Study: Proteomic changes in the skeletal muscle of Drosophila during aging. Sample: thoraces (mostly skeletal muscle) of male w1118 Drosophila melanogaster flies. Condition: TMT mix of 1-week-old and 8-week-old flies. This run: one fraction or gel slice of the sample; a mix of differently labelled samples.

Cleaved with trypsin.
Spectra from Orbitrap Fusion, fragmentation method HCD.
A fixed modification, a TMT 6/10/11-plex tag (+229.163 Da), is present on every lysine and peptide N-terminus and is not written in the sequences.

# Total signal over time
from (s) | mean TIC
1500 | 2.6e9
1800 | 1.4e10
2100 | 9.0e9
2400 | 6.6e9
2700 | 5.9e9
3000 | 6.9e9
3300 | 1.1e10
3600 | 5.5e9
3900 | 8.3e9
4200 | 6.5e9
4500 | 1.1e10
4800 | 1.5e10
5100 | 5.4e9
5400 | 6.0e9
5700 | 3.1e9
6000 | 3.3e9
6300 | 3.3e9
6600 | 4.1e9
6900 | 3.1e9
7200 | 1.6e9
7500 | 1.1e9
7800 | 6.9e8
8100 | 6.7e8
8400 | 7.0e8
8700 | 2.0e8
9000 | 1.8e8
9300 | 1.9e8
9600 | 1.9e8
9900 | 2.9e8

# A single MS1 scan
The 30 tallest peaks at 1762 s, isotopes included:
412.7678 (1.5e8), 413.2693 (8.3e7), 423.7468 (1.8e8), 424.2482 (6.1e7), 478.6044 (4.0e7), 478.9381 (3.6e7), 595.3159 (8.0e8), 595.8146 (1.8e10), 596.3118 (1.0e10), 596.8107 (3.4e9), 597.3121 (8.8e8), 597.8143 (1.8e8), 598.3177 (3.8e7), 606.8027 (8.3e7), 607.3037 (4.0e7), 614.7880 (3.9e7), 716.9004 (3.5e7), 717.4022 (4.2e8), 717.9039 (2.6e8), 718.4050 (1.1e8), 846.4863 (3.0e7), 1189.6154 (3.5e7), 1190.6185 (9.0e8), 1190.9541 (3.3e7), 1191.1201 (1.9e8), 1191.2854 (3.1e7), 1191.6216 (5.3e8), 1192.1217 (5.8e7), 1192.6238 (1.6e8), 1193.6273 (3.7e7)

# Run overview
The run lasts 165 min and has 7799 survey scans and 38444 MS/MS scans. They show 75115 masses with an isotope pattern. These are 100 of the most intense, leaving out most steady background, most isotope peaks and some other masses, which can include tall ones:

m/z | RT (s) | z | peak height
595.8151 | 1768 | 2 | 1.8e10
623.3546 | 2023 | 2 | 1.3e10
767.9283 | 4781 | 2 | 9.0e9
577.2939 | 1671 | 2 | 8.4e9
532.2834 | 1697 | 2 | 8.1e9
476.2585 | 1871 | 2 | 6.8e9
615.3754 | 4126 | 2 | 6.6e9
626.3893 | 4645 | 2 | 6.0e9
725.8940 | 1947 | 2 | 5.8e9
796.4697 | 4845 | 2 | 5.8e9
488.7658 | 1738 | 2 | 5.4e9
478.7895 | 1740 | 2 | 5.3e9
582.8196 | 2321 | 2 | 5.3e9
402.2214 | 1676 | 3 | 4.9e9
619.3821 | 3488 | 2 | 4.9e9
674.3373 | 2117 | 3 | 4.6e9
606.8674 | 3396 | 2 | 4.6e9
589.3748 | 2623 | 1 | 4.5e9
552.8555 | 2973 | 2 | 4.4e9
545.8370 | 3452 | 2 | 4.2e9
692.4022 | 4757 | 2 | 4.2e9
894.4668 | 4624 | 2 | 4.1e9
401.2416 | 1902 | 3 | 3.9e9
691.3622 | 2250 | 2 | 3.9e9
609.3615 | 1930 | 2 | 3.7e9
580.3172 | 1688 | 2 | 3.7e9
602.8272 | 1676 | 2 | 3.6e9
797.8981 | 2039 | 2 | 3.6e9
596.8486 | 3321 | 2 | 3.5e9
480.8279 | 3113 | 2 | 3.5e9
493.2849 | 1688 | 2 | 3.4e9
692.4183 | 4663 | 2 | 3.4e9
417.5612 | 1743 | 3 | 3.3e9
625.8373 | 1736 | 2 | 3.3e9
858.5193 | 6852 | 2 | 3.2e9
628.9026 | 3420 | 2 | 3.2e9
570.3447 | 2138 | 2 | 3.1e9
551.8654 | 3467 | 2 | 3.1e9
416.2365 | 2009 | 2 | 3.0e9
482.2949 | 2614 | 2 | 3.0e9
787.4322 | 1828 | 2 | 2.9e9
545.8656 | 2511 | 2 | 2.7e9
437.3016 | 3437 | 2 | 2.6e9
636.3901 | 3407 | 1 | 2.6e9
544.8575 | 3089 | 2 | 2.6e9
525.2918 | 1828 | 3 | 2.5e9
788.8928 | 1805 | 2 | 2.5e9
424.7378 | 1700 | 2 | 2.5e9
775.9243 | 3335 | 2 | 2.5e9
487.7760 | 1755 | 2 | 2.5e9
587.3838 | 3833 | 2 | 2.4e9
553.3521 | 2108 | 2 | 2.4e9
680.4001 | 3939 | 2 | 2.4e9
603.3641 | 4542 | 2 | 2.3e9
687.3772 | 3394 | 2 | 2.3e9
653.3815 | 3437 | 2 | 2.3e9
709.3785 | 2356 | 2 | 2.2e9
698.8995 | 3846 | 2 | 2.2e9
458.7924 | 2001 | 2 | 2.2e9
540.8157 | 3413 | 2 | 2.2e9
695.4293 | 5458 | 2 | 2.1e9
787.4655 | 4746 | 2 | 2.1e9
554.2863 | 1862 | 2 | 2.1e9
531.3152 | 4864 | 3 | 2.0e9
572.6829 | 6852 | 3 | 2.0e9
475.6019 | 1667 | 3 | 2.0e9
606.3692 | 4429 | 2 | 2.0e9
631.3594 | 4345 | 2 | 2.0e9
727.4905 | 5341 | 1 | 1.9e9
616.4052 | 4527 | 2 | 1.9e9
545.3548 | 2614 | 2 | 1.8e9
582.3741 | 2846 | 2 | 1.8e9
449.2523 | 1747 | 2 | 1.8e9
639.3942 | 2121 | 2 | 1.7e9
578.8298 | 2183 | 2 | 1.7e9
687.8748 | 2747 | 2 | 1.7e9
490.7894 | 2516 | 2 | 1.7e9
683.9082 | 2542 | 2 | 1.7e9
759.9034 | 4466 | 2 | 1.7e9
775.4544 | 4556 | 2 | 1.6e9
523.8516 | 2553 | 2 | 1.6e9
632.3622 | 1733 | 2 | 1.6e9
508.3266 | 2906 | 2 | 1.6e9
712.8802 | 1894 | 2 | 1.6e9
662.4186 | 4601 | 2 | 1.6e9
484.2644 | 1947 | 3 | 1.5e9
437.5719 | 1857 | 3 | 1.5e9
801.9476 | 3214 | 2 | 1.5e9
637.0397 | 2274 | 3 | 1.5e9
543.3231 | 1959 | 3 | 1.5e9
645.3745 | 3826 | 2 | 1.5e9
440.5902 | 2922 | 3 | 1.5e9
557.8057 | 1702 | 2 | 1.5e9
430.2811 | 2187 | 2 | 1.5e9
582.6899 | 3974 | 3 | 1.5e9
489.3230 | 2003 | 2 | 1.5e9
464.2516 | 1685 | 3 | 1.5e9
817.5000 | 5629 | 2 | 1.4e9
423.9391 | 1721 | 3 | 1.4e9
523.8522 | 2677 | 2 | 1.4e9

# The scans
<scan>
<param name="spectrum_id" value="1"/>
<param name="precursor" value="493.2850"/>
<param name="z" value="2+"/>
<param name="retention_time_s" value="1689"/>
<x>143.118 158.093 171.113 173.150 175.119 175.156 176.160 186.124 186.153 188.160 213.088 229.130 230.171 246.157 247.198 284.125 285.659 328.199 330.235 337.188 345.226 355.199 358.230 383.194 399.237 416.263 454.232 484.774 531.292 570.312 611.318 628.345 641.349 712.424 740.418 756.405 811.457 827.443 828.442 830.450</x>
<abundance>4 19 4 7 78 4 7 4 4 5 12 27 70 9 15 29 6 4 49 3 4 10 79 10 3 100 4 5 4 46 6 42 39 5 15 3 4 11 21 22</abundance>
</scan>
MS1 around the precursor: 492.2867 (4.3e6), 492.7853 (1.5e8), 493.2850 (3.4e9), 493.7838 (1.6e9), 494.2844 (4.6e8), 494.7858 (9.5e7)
Top candidate: QPDAVAR (prob. 0.99)
Protein: NADH dehydrogenase [ubiquinone] iron-sulfur protein 3, mitochondrial (ND-30, Q9VZU4)
Fragment assignments: 143.118 [internal AV-CO], 158.093 [y1-NH3], 171.113 [internal AV], 175.119 [y1], 213.088 [internal PD], 229.130 [y2-NH3], 230.171 [whole tag], 246.157 [y2], 284.125 [internal PDA], 328.199 [y3-NH3], 330.235 [a1], 345.226 [y3], 358.230 [b1], 383.194 [internal PDAV], 399.237 [y4-NH3], 416.263 [y4], 454.232 [internal PDAVA], 484.774 [p-NH3 2+], 531.292 [y5], 570.312 [b3], 611.318 [y6-NH3], 628.345 [y6], 641.349 [b4], 712.424 [a5], 740.418 [b5], 811.457 [b6]

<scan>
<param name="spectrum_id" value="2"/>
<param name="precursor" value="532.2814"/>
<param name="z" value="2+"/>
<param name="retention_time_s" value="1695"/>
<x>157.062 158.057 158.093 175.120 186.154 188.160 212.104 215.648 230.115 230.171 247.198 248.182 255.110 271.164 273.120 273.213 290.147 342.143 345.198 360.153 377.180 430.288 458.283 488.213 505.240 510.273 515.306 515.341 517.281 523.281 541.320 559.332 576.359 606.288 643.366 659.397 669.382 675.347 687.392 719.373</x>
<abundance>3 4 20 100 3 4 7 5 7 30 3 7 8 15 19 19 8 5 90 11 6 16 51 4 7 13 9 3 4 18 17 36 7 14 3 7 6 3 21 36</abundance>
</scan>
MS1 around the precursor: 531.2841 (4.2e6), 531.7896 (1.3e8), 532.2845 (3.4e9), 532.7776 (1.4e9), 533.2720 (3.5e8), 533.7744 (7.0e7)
Top candidate: DITQSDR (prob. 0.99)
Protein: Stretchin-Mlck, isoform R (Strn-Mlck, A1ZA73)
Fragment assignments: 158.093 [y1-NH3], 175.120 [y1], 212.104 [internal TQ-H2O], 230.115 [internal TQ], 230.171 [whole tag], 273.120 [y2-NH3], 290.147 [y2], 345.198 [b1], 360.153 [y3-NH3], 377.180 [y3], 430.288 [a2], 458.283 [b2], 488.213 [y4-NH3], 505.240 [y4], 523.281 [p-H2O 2+], 541.320 [b3-H2O], 559.332 [b3], 606.288 [y5], 659.397 [a4], 669.382 [b4-H2O], 687.392 [b4], 719.373 [y6]

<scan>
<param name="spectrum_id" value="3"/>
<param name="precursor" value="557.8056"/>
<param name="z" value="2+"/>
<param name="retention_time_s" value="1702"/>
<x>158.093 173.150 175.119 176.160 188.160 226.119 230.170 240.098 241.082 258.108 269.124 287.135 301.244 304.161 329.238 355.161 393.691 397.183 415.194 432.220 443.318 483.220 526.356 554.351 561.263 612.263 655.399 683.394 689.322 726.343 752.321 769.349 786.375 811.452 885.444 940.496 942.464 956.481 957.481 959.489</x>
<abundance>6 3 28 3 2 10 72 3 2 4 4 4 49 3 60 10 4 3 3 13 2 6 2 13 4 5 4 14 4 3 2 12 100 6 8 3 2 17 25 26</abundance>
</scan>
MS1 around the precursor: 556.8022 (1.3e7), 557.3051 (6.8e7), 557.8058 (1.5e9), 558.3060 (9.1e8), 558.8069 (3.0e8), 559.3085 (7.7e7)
Top candidate: VPQEQER (prob. 0.99)
Protein: Probable citrate synthase, mitochondrial (Cs1, Q9W401)
Fragment assignments: 158.093 [y1-NH3], 175.119 [y1], 226.119 [internal PQ], 230.170 [whole tag], 240.098 [internal QE-H2O], 258.108 [internal QE], 287.135 [y2-NH3], 301.244 [a1], 304.161 [y2], 329.238 [b1], 355.161 [internal PQE], 393.691 [y6 2+], 415.194 [y3-NH3], 432.220 [y3], 483.220 [internal PQEQ], 526.356 [a3], 554.351 [b3], 561.263 [y4], 612.263 [internal PQEQE], 655.399 [a4], 683.394 [b4], 689.322 [y5], 769.349 [y6-NH3], 786.375 [y6], 811.452 [b5], 940.496 [b6]

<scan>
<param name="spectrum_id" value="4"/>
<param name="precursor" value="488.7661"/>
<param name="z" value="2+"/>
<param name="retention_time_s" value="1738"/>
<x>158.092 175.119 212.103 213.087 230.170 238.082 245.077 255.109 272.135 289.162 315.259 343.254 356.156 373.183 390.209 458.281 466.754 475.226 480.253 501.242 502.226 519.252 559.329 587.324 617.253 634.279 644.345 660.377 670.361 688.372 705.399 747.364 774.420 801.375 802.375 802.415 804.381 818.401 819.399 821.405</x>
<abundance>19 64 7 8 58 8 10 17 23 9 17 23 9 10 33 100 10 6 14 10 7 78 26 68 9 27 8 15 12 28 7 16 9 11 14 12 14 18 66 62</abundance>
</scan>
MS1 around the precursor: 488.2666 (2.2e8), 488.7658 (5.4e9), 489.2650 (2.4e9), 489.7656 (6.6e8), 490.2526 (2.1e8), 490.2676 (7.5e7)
Top candidate: IDESGAR (prob. 0.80)
Protein: RNA-directed DNA polymerase (pol, Q967T5), if the peptide is right
Fragment assignments: 158.092 [y1-NH3], 175.119 [y1], 230.170 [whole tag], 245.077 [internal DE], 315.259 [a1], 343.254 [b1], 373.183 [y4-NH3], 390.209 [y4], 458.281 [b2], 480.253 [p-NH3 2+], 501.242 [y5-H2O], 502.226 [y5-NH3], 519.252 [y5], 559.329 [a3], 587.324 [b3], 617.253 [y6-NH3], 634.279 [y6], 774.420 [a6], 802.415 [b6]

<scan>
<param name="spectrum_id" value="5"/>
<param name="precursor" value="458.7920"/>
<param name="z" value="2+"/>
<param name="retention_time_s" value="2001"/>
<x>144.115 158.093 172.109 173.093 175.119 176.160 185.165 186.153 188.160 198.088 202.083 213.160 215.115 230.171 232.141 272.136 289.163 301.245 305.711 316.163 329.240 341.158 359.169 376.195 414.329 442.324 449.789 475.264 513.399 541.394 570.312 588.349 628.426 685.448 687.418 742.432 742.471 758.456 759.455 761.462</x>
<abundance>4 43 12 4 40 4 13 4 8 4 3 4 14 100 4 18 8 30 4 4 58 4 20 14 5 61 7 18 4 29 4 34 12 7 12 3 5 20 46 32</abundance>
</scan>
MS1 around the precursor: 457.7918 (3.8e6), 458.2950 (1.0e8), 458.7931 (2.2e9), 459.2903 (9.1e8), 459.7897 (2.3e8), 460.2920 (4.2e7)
Top candidate: VIVSGGR (prob. 0.99)
Protein: LD07532p (wal, Q7KLW5)
Fragment assignments: 158.093 [y1-NH3], 175.119 [y1], 185.165 [internal IV-CO], 202.083 [internal SGG], 213.160 [internal IV], 215.115 [y2-NH3], 230.171 [whole tag], 232.141 [y2], 272.136 [y3-NH3], 289.163 [y3], 301.245 [a1], 329.240 [b1], 359.169 [y4-NH3], 376.195 [y4], 414.329 [a2], 442.324 [b2], 449.789 [p-H2O 2+], 475.264 [y5], 513.399 [a3], 541.394 [b3], 588.349 [y6], 628.426 [b4], 685.448 [b5], 742.471 [b6]

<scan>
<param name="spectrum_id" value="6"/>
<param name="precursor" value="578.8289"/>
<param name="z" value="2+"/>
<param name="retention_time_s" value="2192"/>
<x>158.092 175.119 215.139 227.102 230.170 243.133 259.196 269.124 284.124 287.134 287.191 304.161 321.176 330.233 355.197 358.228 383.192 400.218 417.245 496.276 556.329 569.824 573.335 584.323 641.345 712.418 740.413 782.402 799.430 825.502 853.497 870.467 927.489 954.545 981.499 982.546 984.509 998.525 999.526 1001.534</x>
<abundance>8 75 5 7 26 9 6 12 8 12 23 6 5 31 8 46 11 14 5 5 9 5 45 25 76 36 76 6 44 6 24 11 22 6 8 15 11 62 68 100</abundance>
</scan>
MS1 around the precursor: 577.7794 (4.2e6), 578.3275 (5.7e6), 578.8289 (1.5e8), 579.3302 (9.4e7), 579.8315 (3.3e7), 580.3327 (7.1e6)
Top candidate: GAPEGVLER (prob. 0.99)
Protein: Calcium-transporting ATPase sarcoplasmic/endoplasmic reticulum type (SERCA, P22700)
Fragment assignments: 158.092 [y1-NH3], 175.119 [y1], 215.139 [internal LE-CO], 227.102 [internal PE], 230.170 [whole tag], 243.133 [internal LE], 259.196 [a1], 284.124 [internal PEG], 287.134 [y2-NH3], 287.191 [b1], 304.161 [y2], 330.233 [a2], 358.228 [b2], 383.192 [internal PEGV], 400.218 [y7 2+], 417.245 [y3], 496.276 [internal PEGVL], 556.329 [a4], 569.824 [p-H2O 2+], 573.335 [y5], 584.323 [b4], 641.345 [b5], 712.418 [a6], 740.413 [b6], 782.402 [y7-NH3], 799.430 [y7], 825.502 [a7], 853.497 [b7], 870.467 [y8], 954.545 [a8], 982.546 [b8]

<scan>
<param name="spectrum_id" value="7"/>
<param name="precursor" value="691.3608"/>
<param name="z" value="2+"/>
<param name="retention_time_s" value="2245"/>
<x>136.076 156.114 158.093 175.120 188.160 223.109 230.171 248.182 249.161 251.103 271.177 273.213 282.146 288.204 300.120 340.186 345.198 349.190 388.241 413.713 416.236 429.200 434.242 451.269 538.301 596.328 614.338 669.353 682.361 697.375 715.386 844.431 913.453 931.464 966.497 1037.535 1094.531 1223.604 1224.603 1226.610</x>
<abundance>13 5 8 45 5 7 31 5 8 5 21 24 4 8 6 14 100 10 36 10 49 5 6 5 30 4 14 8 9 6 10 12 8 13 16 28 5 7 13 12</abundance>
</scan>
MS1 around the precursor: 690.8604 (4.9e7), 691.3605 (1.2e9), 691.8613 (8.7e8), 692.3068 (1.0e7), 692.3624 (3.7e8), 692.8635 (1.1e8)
Top candidate: DAPTTESYLR (prob. 0.99)
Protein: Z band alternatively spliced PDZ-motif protein 66, isoform E (Zasp66, Q8IQB4)
Fragment assignments: 136.076 [imm Y], 158.093 [y1-NH3], 175.120 [y1], 223.109 [internal SY-CO], 230.171 [whole tag], 251.103 [internal SY], 271.177 [y2-NH3], 288.204 [y2], 345.198 [b1], 388.241 [a2], 416.236 [b2], 429.200 [internal PTTE], 434.242 [y3-NH3], 451.269 [y3], 538.301 [y4], 596.328 [b4-H2O], 614.338 [b4], 682.361 [p-H2O 2+], 697.375 [b5-H2O], 715.386 [b5], 844.431 [b6], 913.453 [b7-H2O], 931.464 [b7], 966.497 [y8], 1037.535 [y9], 1094.531 [b8]

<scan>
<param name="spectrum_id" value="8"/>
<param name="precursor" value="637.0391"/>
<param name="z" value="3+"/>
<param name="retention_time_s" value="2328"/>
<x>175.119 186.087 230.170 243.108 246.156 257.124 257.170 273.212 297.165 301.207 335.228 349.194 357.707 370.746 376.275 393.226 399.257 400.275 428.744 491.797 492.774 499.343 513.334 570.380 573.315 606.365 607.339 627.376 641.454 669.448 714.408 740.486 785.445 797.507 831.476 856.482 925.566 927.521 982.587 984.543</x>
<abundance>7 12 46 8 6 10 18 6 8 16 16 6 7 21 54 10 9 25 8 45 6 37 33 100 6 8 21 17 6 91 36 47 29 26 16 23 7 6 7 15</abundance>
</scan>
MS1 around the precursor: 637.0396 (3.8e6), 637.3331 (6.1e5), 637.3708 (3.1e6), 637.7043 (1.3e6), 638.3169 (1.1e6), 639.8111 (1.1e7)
Top candidate: AVVAVAGQGAAASNHK (prob. 0.99)
Protein: AT02348p (UQCR-C2, Q9VV75)
Fragment assignments: 186.087 [internal GQ], 230.170 [whole tag], 243.108 [internal GQG], 257.124 [internal AGQ], 257.170 [y2 2+], 273.212 [a1], 301.207 [b1], 349.194 [y4-NH3 2+], 357.707 [y4 2+], 376.275 [y1], 393.226 [y5 2+], 400.275 [b2], 428.744 [y6 2+], 492.774 [y8 2+], 499.343 [b3], 513.334 [y2], 570.380 [b4], 627.376 [y3], 641.454 [a5], 669.448 [b5], 714.408 [y4], 740.486 [b6], 785.445 [y5], 797.507 [b7], 856.482 [y6], 925.566 [b8], 927.521 [y7], 982.587 [b9], 984.543 [y8]

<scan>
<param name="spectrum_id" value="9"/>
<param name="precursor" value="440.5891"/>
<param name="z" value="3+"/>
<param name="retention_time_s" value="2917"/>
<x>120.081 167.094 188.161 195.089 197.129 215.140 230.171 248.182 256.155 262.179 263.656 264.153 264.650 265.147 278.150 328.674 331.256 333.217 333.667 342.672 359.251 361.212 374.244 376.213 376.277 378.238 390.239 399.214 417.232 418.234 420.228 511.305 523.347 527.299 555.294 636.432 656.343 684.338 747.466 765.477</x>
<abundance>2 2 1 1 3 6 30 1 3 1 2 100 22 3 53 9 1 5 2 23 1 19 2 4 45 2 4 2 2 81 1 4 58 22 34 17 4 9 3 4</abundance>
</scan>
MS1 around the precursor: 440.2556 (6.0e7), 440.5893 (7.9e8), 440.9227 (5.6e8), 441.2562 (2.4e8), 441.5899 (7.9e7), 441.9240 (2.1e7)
Top candidate: MGHELFK (prob. 0.99)
Protein: Succinate--CoA ligase [ADP/GDP-forming] subunit alpha, mitochondrial (Scsalpha1, Q94522)
Fragment assignments: 120.081 [imm F], 167.094 [internal GH-CO], 195.089 [internal GH], 230.171 [whole tag], 262.179 [y2 2+], 278.150 [b3 2+], 333.217 [a1], 333.667 [b4-H2O 2+], 342.672 [b4 2+], 359.251 [y1-NH3], 361.212 [b1], 376.277 [y1], 390.239 [a2], 399.214 [b5 2+], 418.234 [b2], 523.347 [y2], 527.299 [a3], 555.294 [b3], 636.432 [y3], 656.343 [a4], 684.338 [b4], 747.466 [y4-H2O], 765.477 [y4]

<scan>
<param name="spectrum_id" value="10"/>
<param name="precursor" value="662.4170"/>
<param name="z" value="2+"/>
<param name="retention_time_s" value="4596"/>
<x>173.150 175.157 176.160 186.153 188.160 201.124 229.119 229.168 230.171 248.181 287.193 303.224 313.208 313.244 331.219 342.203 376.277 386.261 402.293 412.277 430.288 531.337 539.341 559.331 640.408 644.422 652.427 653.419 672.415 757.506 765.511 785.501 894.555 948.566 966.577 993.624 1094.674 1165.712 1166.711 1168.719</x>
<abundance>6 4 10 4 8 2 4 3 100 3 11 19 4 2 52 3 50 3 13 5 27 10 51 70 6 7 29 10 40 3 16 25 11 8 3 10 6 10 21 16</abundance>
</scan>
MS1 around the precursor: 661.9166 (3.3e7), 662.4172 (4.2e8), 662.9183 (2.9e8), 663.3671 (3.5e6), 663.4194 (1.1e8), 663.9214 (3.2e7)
Top candidate: TVELLYK (prob. 0.99)
Protein: Phosphate carrier protein, mitochondrial (Mpcp2, Q9XZE4)
Fragment assignments: 201.124 [internal VE-CO], 229.119 [internal VE], 230.171 [whole tag], 303.224 [a1], 331.219 [b1], 342.203 [internal VEL], 376.277 [y1], 402.293 [a2], 412.277 [b2-H2O], 430.288 [b2], 531.337 [a3], 539.341 [y2], 559.331 [b3], 644.422 [a4], 652.427 [y3], 653.419 [p-H2O 2+], 672.415 [b4], 757.506 [a5], 765.511 [y4], 785.501 [b5], 894.555 [y5], 948.566 [b6], 993.624 [y6]

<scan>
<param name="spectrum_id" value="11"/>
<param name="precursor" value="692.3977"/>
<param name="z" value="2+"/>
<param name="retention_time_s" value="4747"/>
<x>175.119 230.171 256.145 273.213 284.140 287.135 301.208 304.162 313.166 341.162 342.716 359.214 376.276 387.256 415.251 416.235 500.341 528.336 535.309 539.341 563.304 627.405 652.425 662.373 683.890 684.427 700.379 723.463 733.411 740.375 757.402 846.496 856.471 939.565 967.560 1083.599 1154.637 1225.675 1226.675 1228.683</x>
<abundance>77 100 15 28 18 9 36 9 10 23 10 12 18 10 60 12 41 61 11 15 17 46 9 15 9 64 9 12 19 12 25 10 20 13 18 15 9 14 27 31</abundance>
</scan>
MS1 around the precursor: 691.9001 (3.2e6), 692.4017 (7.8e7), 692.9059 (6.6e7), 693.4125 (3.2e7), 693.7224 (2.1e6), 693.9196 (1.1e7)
Top candidate: ANIVGPWIER (prob. 0.99)
Protein: Alpha-actinin, sarcomeric (Actn, P18091)
Fragment assignments: 175.119 [y1], 230.171 [whole tag], 256.145 [internal PW-CO], 273.213 [a1], 284.140 [internal PW], 287.135 [y2-NH3], 301.208 [b1], 304.162 [y2], 341.162 [internal GPW], 387.256 [a2], 415.251 [b2], 500.341 [a3], 528.336 [b3], 627.405 [b4], 683.890 [p-NH3 2+], 684.427 [b5], 700.379 [y5], 740.375 [y6-NH3], 757.402 [y6], 856.471 [y7], 939.565 [a7], 967.560 [b7], 1083.599 [y9]

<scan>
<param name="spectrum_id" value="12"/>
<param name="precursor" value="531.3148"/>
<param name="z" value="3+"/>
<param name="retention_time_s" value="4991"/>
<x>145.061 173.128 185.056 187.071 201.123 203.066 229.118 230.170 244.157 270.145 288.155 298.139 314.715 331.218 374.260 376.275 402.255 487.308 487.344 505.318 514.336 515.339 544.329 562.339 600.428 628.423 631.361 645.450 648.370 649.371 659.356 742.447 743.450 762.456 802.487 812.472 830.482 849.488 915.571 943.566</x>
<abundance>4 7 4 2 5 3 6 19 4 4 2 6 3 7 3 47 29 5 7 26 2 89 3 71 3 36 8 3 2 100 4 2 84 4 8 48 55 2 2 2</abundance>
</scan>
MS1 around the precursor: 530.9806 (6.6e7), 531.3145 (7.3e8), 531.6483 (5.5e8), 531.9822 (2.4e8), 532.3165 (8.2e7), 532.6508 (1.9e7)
Top candidate: TALLDSLSGEK (prob. 0.99)
Protein: Myosin heavy chain, muscle (Mhc, P05661)
Fragment assignments: 145.061 [internal SG], 173.128 [internal SL-CO], 185.056 [internal DS-H2O], 187.071 [internal GE], 201.123 [internal SL], 203.066 [internal DS], 229.118 [internal LD], 230.170 [whole tag], 244.157 [y2-H2O 2+], 270.145 [internal SLS-H2O], 288.155 [internal SLS], 331.218 [b1], 374.260 [a2], 376.275 [y1], 402.255 [b2], 487.308 [y2-H2O], 487.344 [a3], 505.318 [y2], 515.339 [b3], 544.329 [y3-H2O], 562.339 [y3], 600.428 [a4], 628.423 [b4], 631.361 [y10 2+], 649.371 [y4], 743.450 [b5], 762.456 [y5], 802.487 [a6], 812.472 [b6-H2O], 830.482 [b6], 849.488 [y6], 915.571 [a7], 943.566 [b7]

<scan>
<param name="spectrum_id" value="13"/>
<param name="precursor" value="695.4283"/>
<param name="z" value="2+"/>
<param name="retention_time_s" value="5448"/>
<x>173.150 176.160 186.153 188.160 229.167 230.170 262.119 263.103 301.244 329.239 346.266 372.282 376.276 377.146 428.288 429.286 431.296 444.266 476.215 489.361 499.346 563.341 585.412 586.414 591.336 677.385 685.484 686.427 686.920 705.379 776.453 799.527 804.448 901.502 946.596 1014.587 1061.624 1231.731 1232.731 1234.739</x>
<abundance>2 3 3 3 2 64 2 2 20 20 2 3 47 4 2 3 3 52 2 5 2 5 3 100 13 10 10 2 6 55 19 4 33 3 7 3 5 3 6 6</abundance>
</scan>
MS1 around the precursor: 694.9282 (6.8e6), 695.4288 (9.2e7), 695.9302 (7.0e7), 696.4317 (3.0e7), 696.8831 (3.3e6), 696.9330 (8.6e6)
Top candidate: VDFNVPIK (prob. 0.99)
Protein: Phosphoglycerate kinase (Pgk, Q01604)
Fragment assignments: 230.170 [whole tag], 262.119 [internal FN], 263.103 [internal DF], 301.244 [a1], 329.239 [b1], 376.276 [y1], 377.146 [internal DFN], 444.266 [b2], 476.215 [internal DFNV], 489.361 [y2], 563.341 [a3], 586.414 [y3], 591.336 [b3], 677.385 [a4], 685.484 [y4], 686.427 [p-H2O 2+], 686.920 [p-NH3 2+], 705.379 [b4], 776.453 [a5], 799.527 [y5], 804.448 [b5], 901.502 [b6], 946.596 [y6], 1014.587 [b7], 1061.624 [y7]

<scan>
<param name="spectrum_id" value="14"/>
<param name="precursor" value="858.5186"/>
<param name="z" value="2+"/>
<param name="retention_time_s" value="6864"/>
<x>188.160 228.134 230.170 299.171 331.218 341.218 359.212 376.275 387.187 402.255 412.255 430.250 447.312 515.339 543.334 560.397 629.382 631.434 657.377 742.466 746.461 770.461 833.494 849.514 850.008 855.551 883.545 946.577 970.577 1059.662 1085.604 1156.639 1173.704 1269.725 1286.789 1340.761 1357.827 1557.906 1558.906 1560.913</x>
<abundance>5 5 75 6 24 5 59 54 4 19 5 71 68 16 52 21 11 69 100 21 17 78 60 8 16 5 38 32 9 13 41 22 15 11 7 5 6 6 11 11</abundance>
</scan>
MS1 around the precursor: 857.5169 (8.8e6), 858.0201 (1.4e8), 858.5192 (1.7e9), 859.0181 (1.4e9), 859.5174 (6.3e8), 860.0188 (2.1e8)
Top candidate: EALNLISDAIAK (prob. 0.99)
Protein: Enolase (Eno, P15007)
Fragment assignments: 228.134 [internal LN], 230.170 [whole tag], 299.171 [internal ALN], 331.218 [a1], 341.218 [internal LNL], 359.212 [b1], 376.275 [y1], 387.187 [internal ISDA], 402.255 [a2], 412.255 [internal ALNL], 430.250 [b2], 447.312 [y2], 515.339 [a3], 543.334 [b3], 560.397 [y3], 629.382 [a4], 631.434 [y4], 657.377 [b4], 742.466 [a5], 746.461 [y5], 770.461 [b5], 833.494 [y6], 849.514 [p-H2O 2+], 850.008 [p-NH3 2+], 855.551 [a6], 883.545 [b6], 946.577 [y7], 970.577 [b7], 1059.662 [y8], 1085.604 [b8], 1156.639 [b9], 1173.704 [y9], 1269.725 [b10], 1286.789 [y10], 1340.761 [b11], 1357.827 [y11]

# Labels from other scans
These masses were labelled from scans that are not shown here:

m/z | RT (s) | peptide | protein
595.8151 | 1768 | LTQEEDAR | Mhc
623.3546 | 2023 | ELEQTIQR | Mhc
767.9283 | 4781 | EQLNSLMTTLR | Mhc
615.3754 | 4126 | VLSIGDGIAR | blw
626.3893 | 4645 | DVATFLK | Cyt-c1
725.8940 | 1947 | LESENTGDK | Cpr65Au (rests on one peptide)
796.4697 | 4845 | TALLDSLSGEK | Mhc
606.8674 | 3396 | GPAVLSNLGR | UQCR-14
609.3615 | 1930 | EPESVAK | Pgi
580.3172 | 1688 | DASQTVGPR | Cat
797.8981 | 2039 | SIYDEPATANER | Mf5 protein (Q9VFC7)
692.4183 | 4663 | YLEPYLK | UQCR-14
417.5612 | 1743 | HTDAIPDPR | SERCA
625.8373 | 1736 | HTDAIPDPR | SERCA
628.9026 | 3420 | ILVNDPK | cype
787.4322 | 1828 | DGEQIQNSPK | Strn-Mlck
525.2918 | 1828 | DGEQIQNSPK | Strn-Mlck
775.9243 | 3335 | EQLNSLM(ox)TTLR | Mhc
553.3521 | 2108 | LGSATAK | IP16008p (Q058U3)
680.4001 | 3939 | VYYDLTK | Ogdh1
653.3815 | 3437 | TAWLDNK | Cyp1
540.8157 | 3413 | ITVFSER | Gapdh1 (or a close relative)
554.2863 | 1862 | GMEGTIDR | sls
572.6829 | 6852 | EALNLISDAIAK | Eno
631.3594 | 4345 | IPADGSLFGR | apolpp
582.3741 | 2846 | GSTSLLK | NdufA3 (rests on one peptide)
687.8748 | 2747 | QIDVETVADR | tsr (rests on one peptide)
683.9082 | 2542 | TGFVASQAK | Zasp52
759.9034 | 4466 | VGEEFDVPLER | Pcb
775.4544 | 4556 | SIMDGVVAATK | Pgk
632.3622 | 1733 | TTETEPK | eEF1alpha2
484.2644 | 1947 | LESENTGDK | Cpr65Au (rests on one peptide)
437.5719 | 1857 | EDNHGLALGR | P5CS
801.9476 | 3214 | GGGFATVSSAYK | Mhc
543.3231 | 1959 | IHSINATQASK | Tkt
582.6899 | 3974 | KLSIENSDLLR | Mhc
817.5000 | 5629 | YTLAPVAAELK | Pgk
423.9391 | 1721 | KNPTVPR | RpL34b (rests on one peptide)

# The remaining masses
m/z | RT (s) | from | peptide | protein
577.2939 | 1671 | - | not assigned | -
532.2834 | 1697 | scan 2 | DITQSDR | Strn-Mlck
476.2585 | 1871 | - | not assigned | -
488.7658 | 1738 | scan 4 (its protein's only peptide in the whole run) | IDESGAR (uncertain) | pol, if the peptide is right (rests on one peptide)
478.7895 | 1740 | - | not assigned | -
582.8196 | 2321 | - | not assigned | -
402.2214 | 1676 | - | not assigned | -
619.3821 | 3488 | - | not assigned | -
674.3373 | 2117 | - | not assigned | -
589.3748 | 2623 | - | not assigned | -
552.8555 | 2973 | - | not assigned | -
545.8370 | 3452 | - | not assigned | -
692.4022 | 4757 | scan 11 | ANIVGPWIER | Actn
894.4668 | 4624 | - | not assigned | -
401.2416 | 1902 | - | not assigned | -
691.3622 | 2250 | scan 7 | DAPTTESYLR | Zasp66
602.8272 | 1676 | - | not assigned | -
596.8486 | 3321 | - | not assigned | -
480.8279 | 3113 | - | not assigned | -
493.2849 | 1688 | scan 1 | QPDAVAR | ND-30
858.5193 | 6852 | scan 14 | EALNLISDAIAK | Eno
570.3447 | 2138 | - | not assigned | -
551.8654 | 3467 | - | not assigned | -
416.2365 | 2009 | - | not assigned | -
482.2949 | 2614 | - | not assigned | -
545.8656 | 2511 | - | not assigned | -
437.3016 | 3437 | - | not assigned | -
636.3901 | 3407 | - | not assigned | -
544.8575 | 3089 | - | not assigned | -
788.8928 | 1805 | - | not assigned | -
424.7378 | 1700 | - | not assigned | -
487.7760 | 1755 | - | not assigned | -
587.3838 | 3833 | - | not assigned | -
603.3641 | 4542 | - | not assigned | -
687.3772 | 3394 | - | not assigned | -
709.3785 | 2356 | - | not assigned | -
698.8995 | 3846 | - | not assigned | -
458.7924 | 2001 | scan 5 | VIVSGGR | wal
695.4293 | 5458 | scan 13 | VDFNVPIK | Pgk
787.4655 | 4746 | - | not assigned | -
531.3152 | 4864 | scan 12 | TALLDSLSGEK | Mhc
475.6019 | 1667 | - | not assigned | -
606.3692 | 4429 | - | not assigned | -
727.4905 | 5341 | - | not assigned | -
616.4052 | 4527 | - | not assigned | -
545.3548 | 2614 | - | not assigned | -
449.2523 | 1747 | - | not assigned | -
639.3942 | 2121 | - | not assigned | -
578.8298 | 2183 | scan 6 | GAPEGVLER | SERCA
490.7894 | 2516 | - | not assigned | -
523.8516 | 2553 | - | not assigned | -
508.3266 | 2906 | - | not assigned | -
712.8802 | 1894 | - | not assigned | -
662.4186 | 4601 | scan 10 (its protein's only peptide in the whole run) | TVELLYK | Mpcp2 (rests on one peptide)
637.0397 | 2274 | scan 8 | AVVAVAGQGAAASNHK | UQCR-C2
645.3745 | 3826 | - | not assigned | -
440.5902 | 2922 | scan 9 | MGHELFK | Scsalpha1
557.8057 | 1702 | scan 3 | VPQEQER | Cs1
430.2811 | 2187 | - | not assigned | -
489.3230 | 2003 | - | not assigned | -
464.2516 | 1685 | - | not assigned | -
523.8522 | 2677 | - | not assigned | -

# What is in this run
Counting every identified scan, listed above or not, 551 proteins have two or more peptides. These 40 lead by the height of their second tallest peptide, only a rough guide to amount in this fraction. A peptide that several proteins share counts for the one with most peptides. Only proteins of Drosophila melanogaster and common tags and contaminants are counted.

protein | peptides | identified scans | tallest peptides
Myosin heavy chain, muscle (Mhc, P05661) | 33 | 361 | 1.8e10 1.3e10 9.0e9
Cytochrome b-c1 complex subunit 7 (UQCR-14, Q9VXI6) | 2 | 17 | 4.6e9 3.4e9
Stretchin-Mlck, isoform R (Strn-Mlck, A1ZA73) | 14 | 132 | 8.1e9 2.9e9 4.3e8
Calcium-transporting ATPase sarcoplasmic/endoplasmic reticulum type (SERCA, P22700) | 8 | 15 | 3.3e9 1.7e9 2.1e7
Phosphoglycerate kinase (Pgk, Q01604) | 5 | 135 | 2.1e9 1.6e9 1.4e9
Apolipophorins (apolpp, Q9V496) | 13 | 35 | 2.0e9 1.4e9 8.8e8
2-oxoglutarate dehydrogenase, mitochondrial (Ogdh1, Q8IQQ0) | 9 | 36 | 2.4e9 1.3e9 9.1e8
Delta-1-pyrroline-5-carboxylate synthase (P5CS, Q9VNW6) | 5 | 13 | 1.5e9 1.3e9 1.0e9
Alpha-actinin, sarcomeric (Actn, P18091) | 6 | 11 | 4.2e9 1.1e9 1.7e7
Short stop, isoform H (shot, A1Z9J3) | 22 | 58 | 1.4e9 9.9e8 8.2e8
Protein Obscurin (Obsc, A8DYP0) | 17 | 75 | 1.4e9 9.8e8 4.5e8
Elongation factor 1-alpha 2 (eEF1alpha2, P05303) | 4 | 10 | 1.6e9 9.7e8 2.2e7
Glycogen phosphorylase (Glyp, Q9XTL9) | 8 | 36 | 1.4e9 8.4e8 3.9e7
Isoform Embryonic of Tropomyosin-2 (Tm2, P09491-2) | 5 | 20 | 1.1e9 8.3e8 4.9e7
Bent, isoform I (bt, L0MN91) | 28 | 77 | 8.0e8 6.8e8 6.4e8
PDZ and LIM domain protein Zasp (Zasp52, A1ZA47) | 6 | 13 | 1.7e9 6.7e8 2.7e8
Pyruvate carboxylase (Pcb, Q0E9E2) | 3 | 40 | 1.7e9 6.4e8 1.3e7
Fatty acid synthase (FASN1, B7Z001) | 7 | 12 | 8.1e8 5.8e8 1.8e7
Titin (sls, Q9I7U4) | 31 | 116 | 2.1e9 5.4e8 3.9e8
Spectrin beta chain (beta-Spec, Q00963) | 8 | 13 | 5.5e8 5.4e8 4.2e8
Prohibitin 1 (Phb1, P24156) | 3 | 12 | 5.6e8 5.4e8 2.7e6
transketolase (Tkt, Q9VHN7) | 2 | 7 | 1.5e9 5.0e8
Glyceraldehyde-3-phosphate dehydrogenase 1 (Gapdh1, P07486) | 8 | 23 | 2.2e9 4.8e8 2.3e7
V-type proton ATPase catalytic subunit A isoform 2 (Vha68-2, Q27331) | 5 | 16 | 7.4e8 4.5e8 4.3e8
GM14349p (anon-WO0153538.36, Q9VAC1) | 5 | 148 | 1.3e9 4.4e8 1.1e7
Filamin-A (cher, Q9VEN1) | 8 | 13 | 5.6e8 4.3e8 1.4e8
Trifunctional enzyme subunit alpha, mitochondrial (Mtpalpha, Q9V397) | 3 | 14 | 6.1e8 3.6e8 8.0e7
Glucose-6-phosphate isomerase (Pgi, P52029) | 4 | 14 | 3.7e9 3.3e8 1.5e7
Probable isocitrate dehydrogenase [NAD] subunit alpha, mitochondrial (Idh3a, Q9VWH4) | 9 | 33 | 3.1e8 3.1e8 6.7e7
BcDNA.GH08860 (Tps1, Q9Y119) | 3 | 8 | 1.0e9 3.0e8 1.1e8
ATP synthase subunit beta, mitochondrial (ATPsynbeta, Q05825) | 9 | 36 | 2.4e9 2.9e8 4.5e7
Uncharacterized protein, isoform M (Dmel\CG5174, A1ZB79) | 2 | 6 | 3.8e8 2.7e8
Proline dehydrogenase 1, mitochondrial (slgA, Q04499) | 7 | 26 | 3.4e8 2.6e8 1.5e8
Laminin subunit alpha (LanA, Q00174) | 5 | 10 | 2.7e8 2.6e8 2.2e7
ADP,ATP carrier protein (sesB, Q26365) | 7 | 18 | 1.4e9 2.4e8 3.7e7
Large ribosomal subunit protein uL3 (RpL3, O16797) | 4 | 28 | 8.0e8 2.2e8 8.8e7
Troponin T, skeletal muscle (up, P19351) | 7 | 19 | 3.4e8 2.2e8 4.4e7
Actin-interacting protein 1 (flr, Q9VU68) | 3 | 6 | 7.5e8 2.2e8 1.0e7
Actin-87E (Act87E, P10981) (or a close relative) | 11 | 184 | 4.3e8 2.0e8 9.1e7
AT02348p (UQCR-C2, Q9VV75) | 4 | 56 | 1.5e9 2.0e8 2.5e7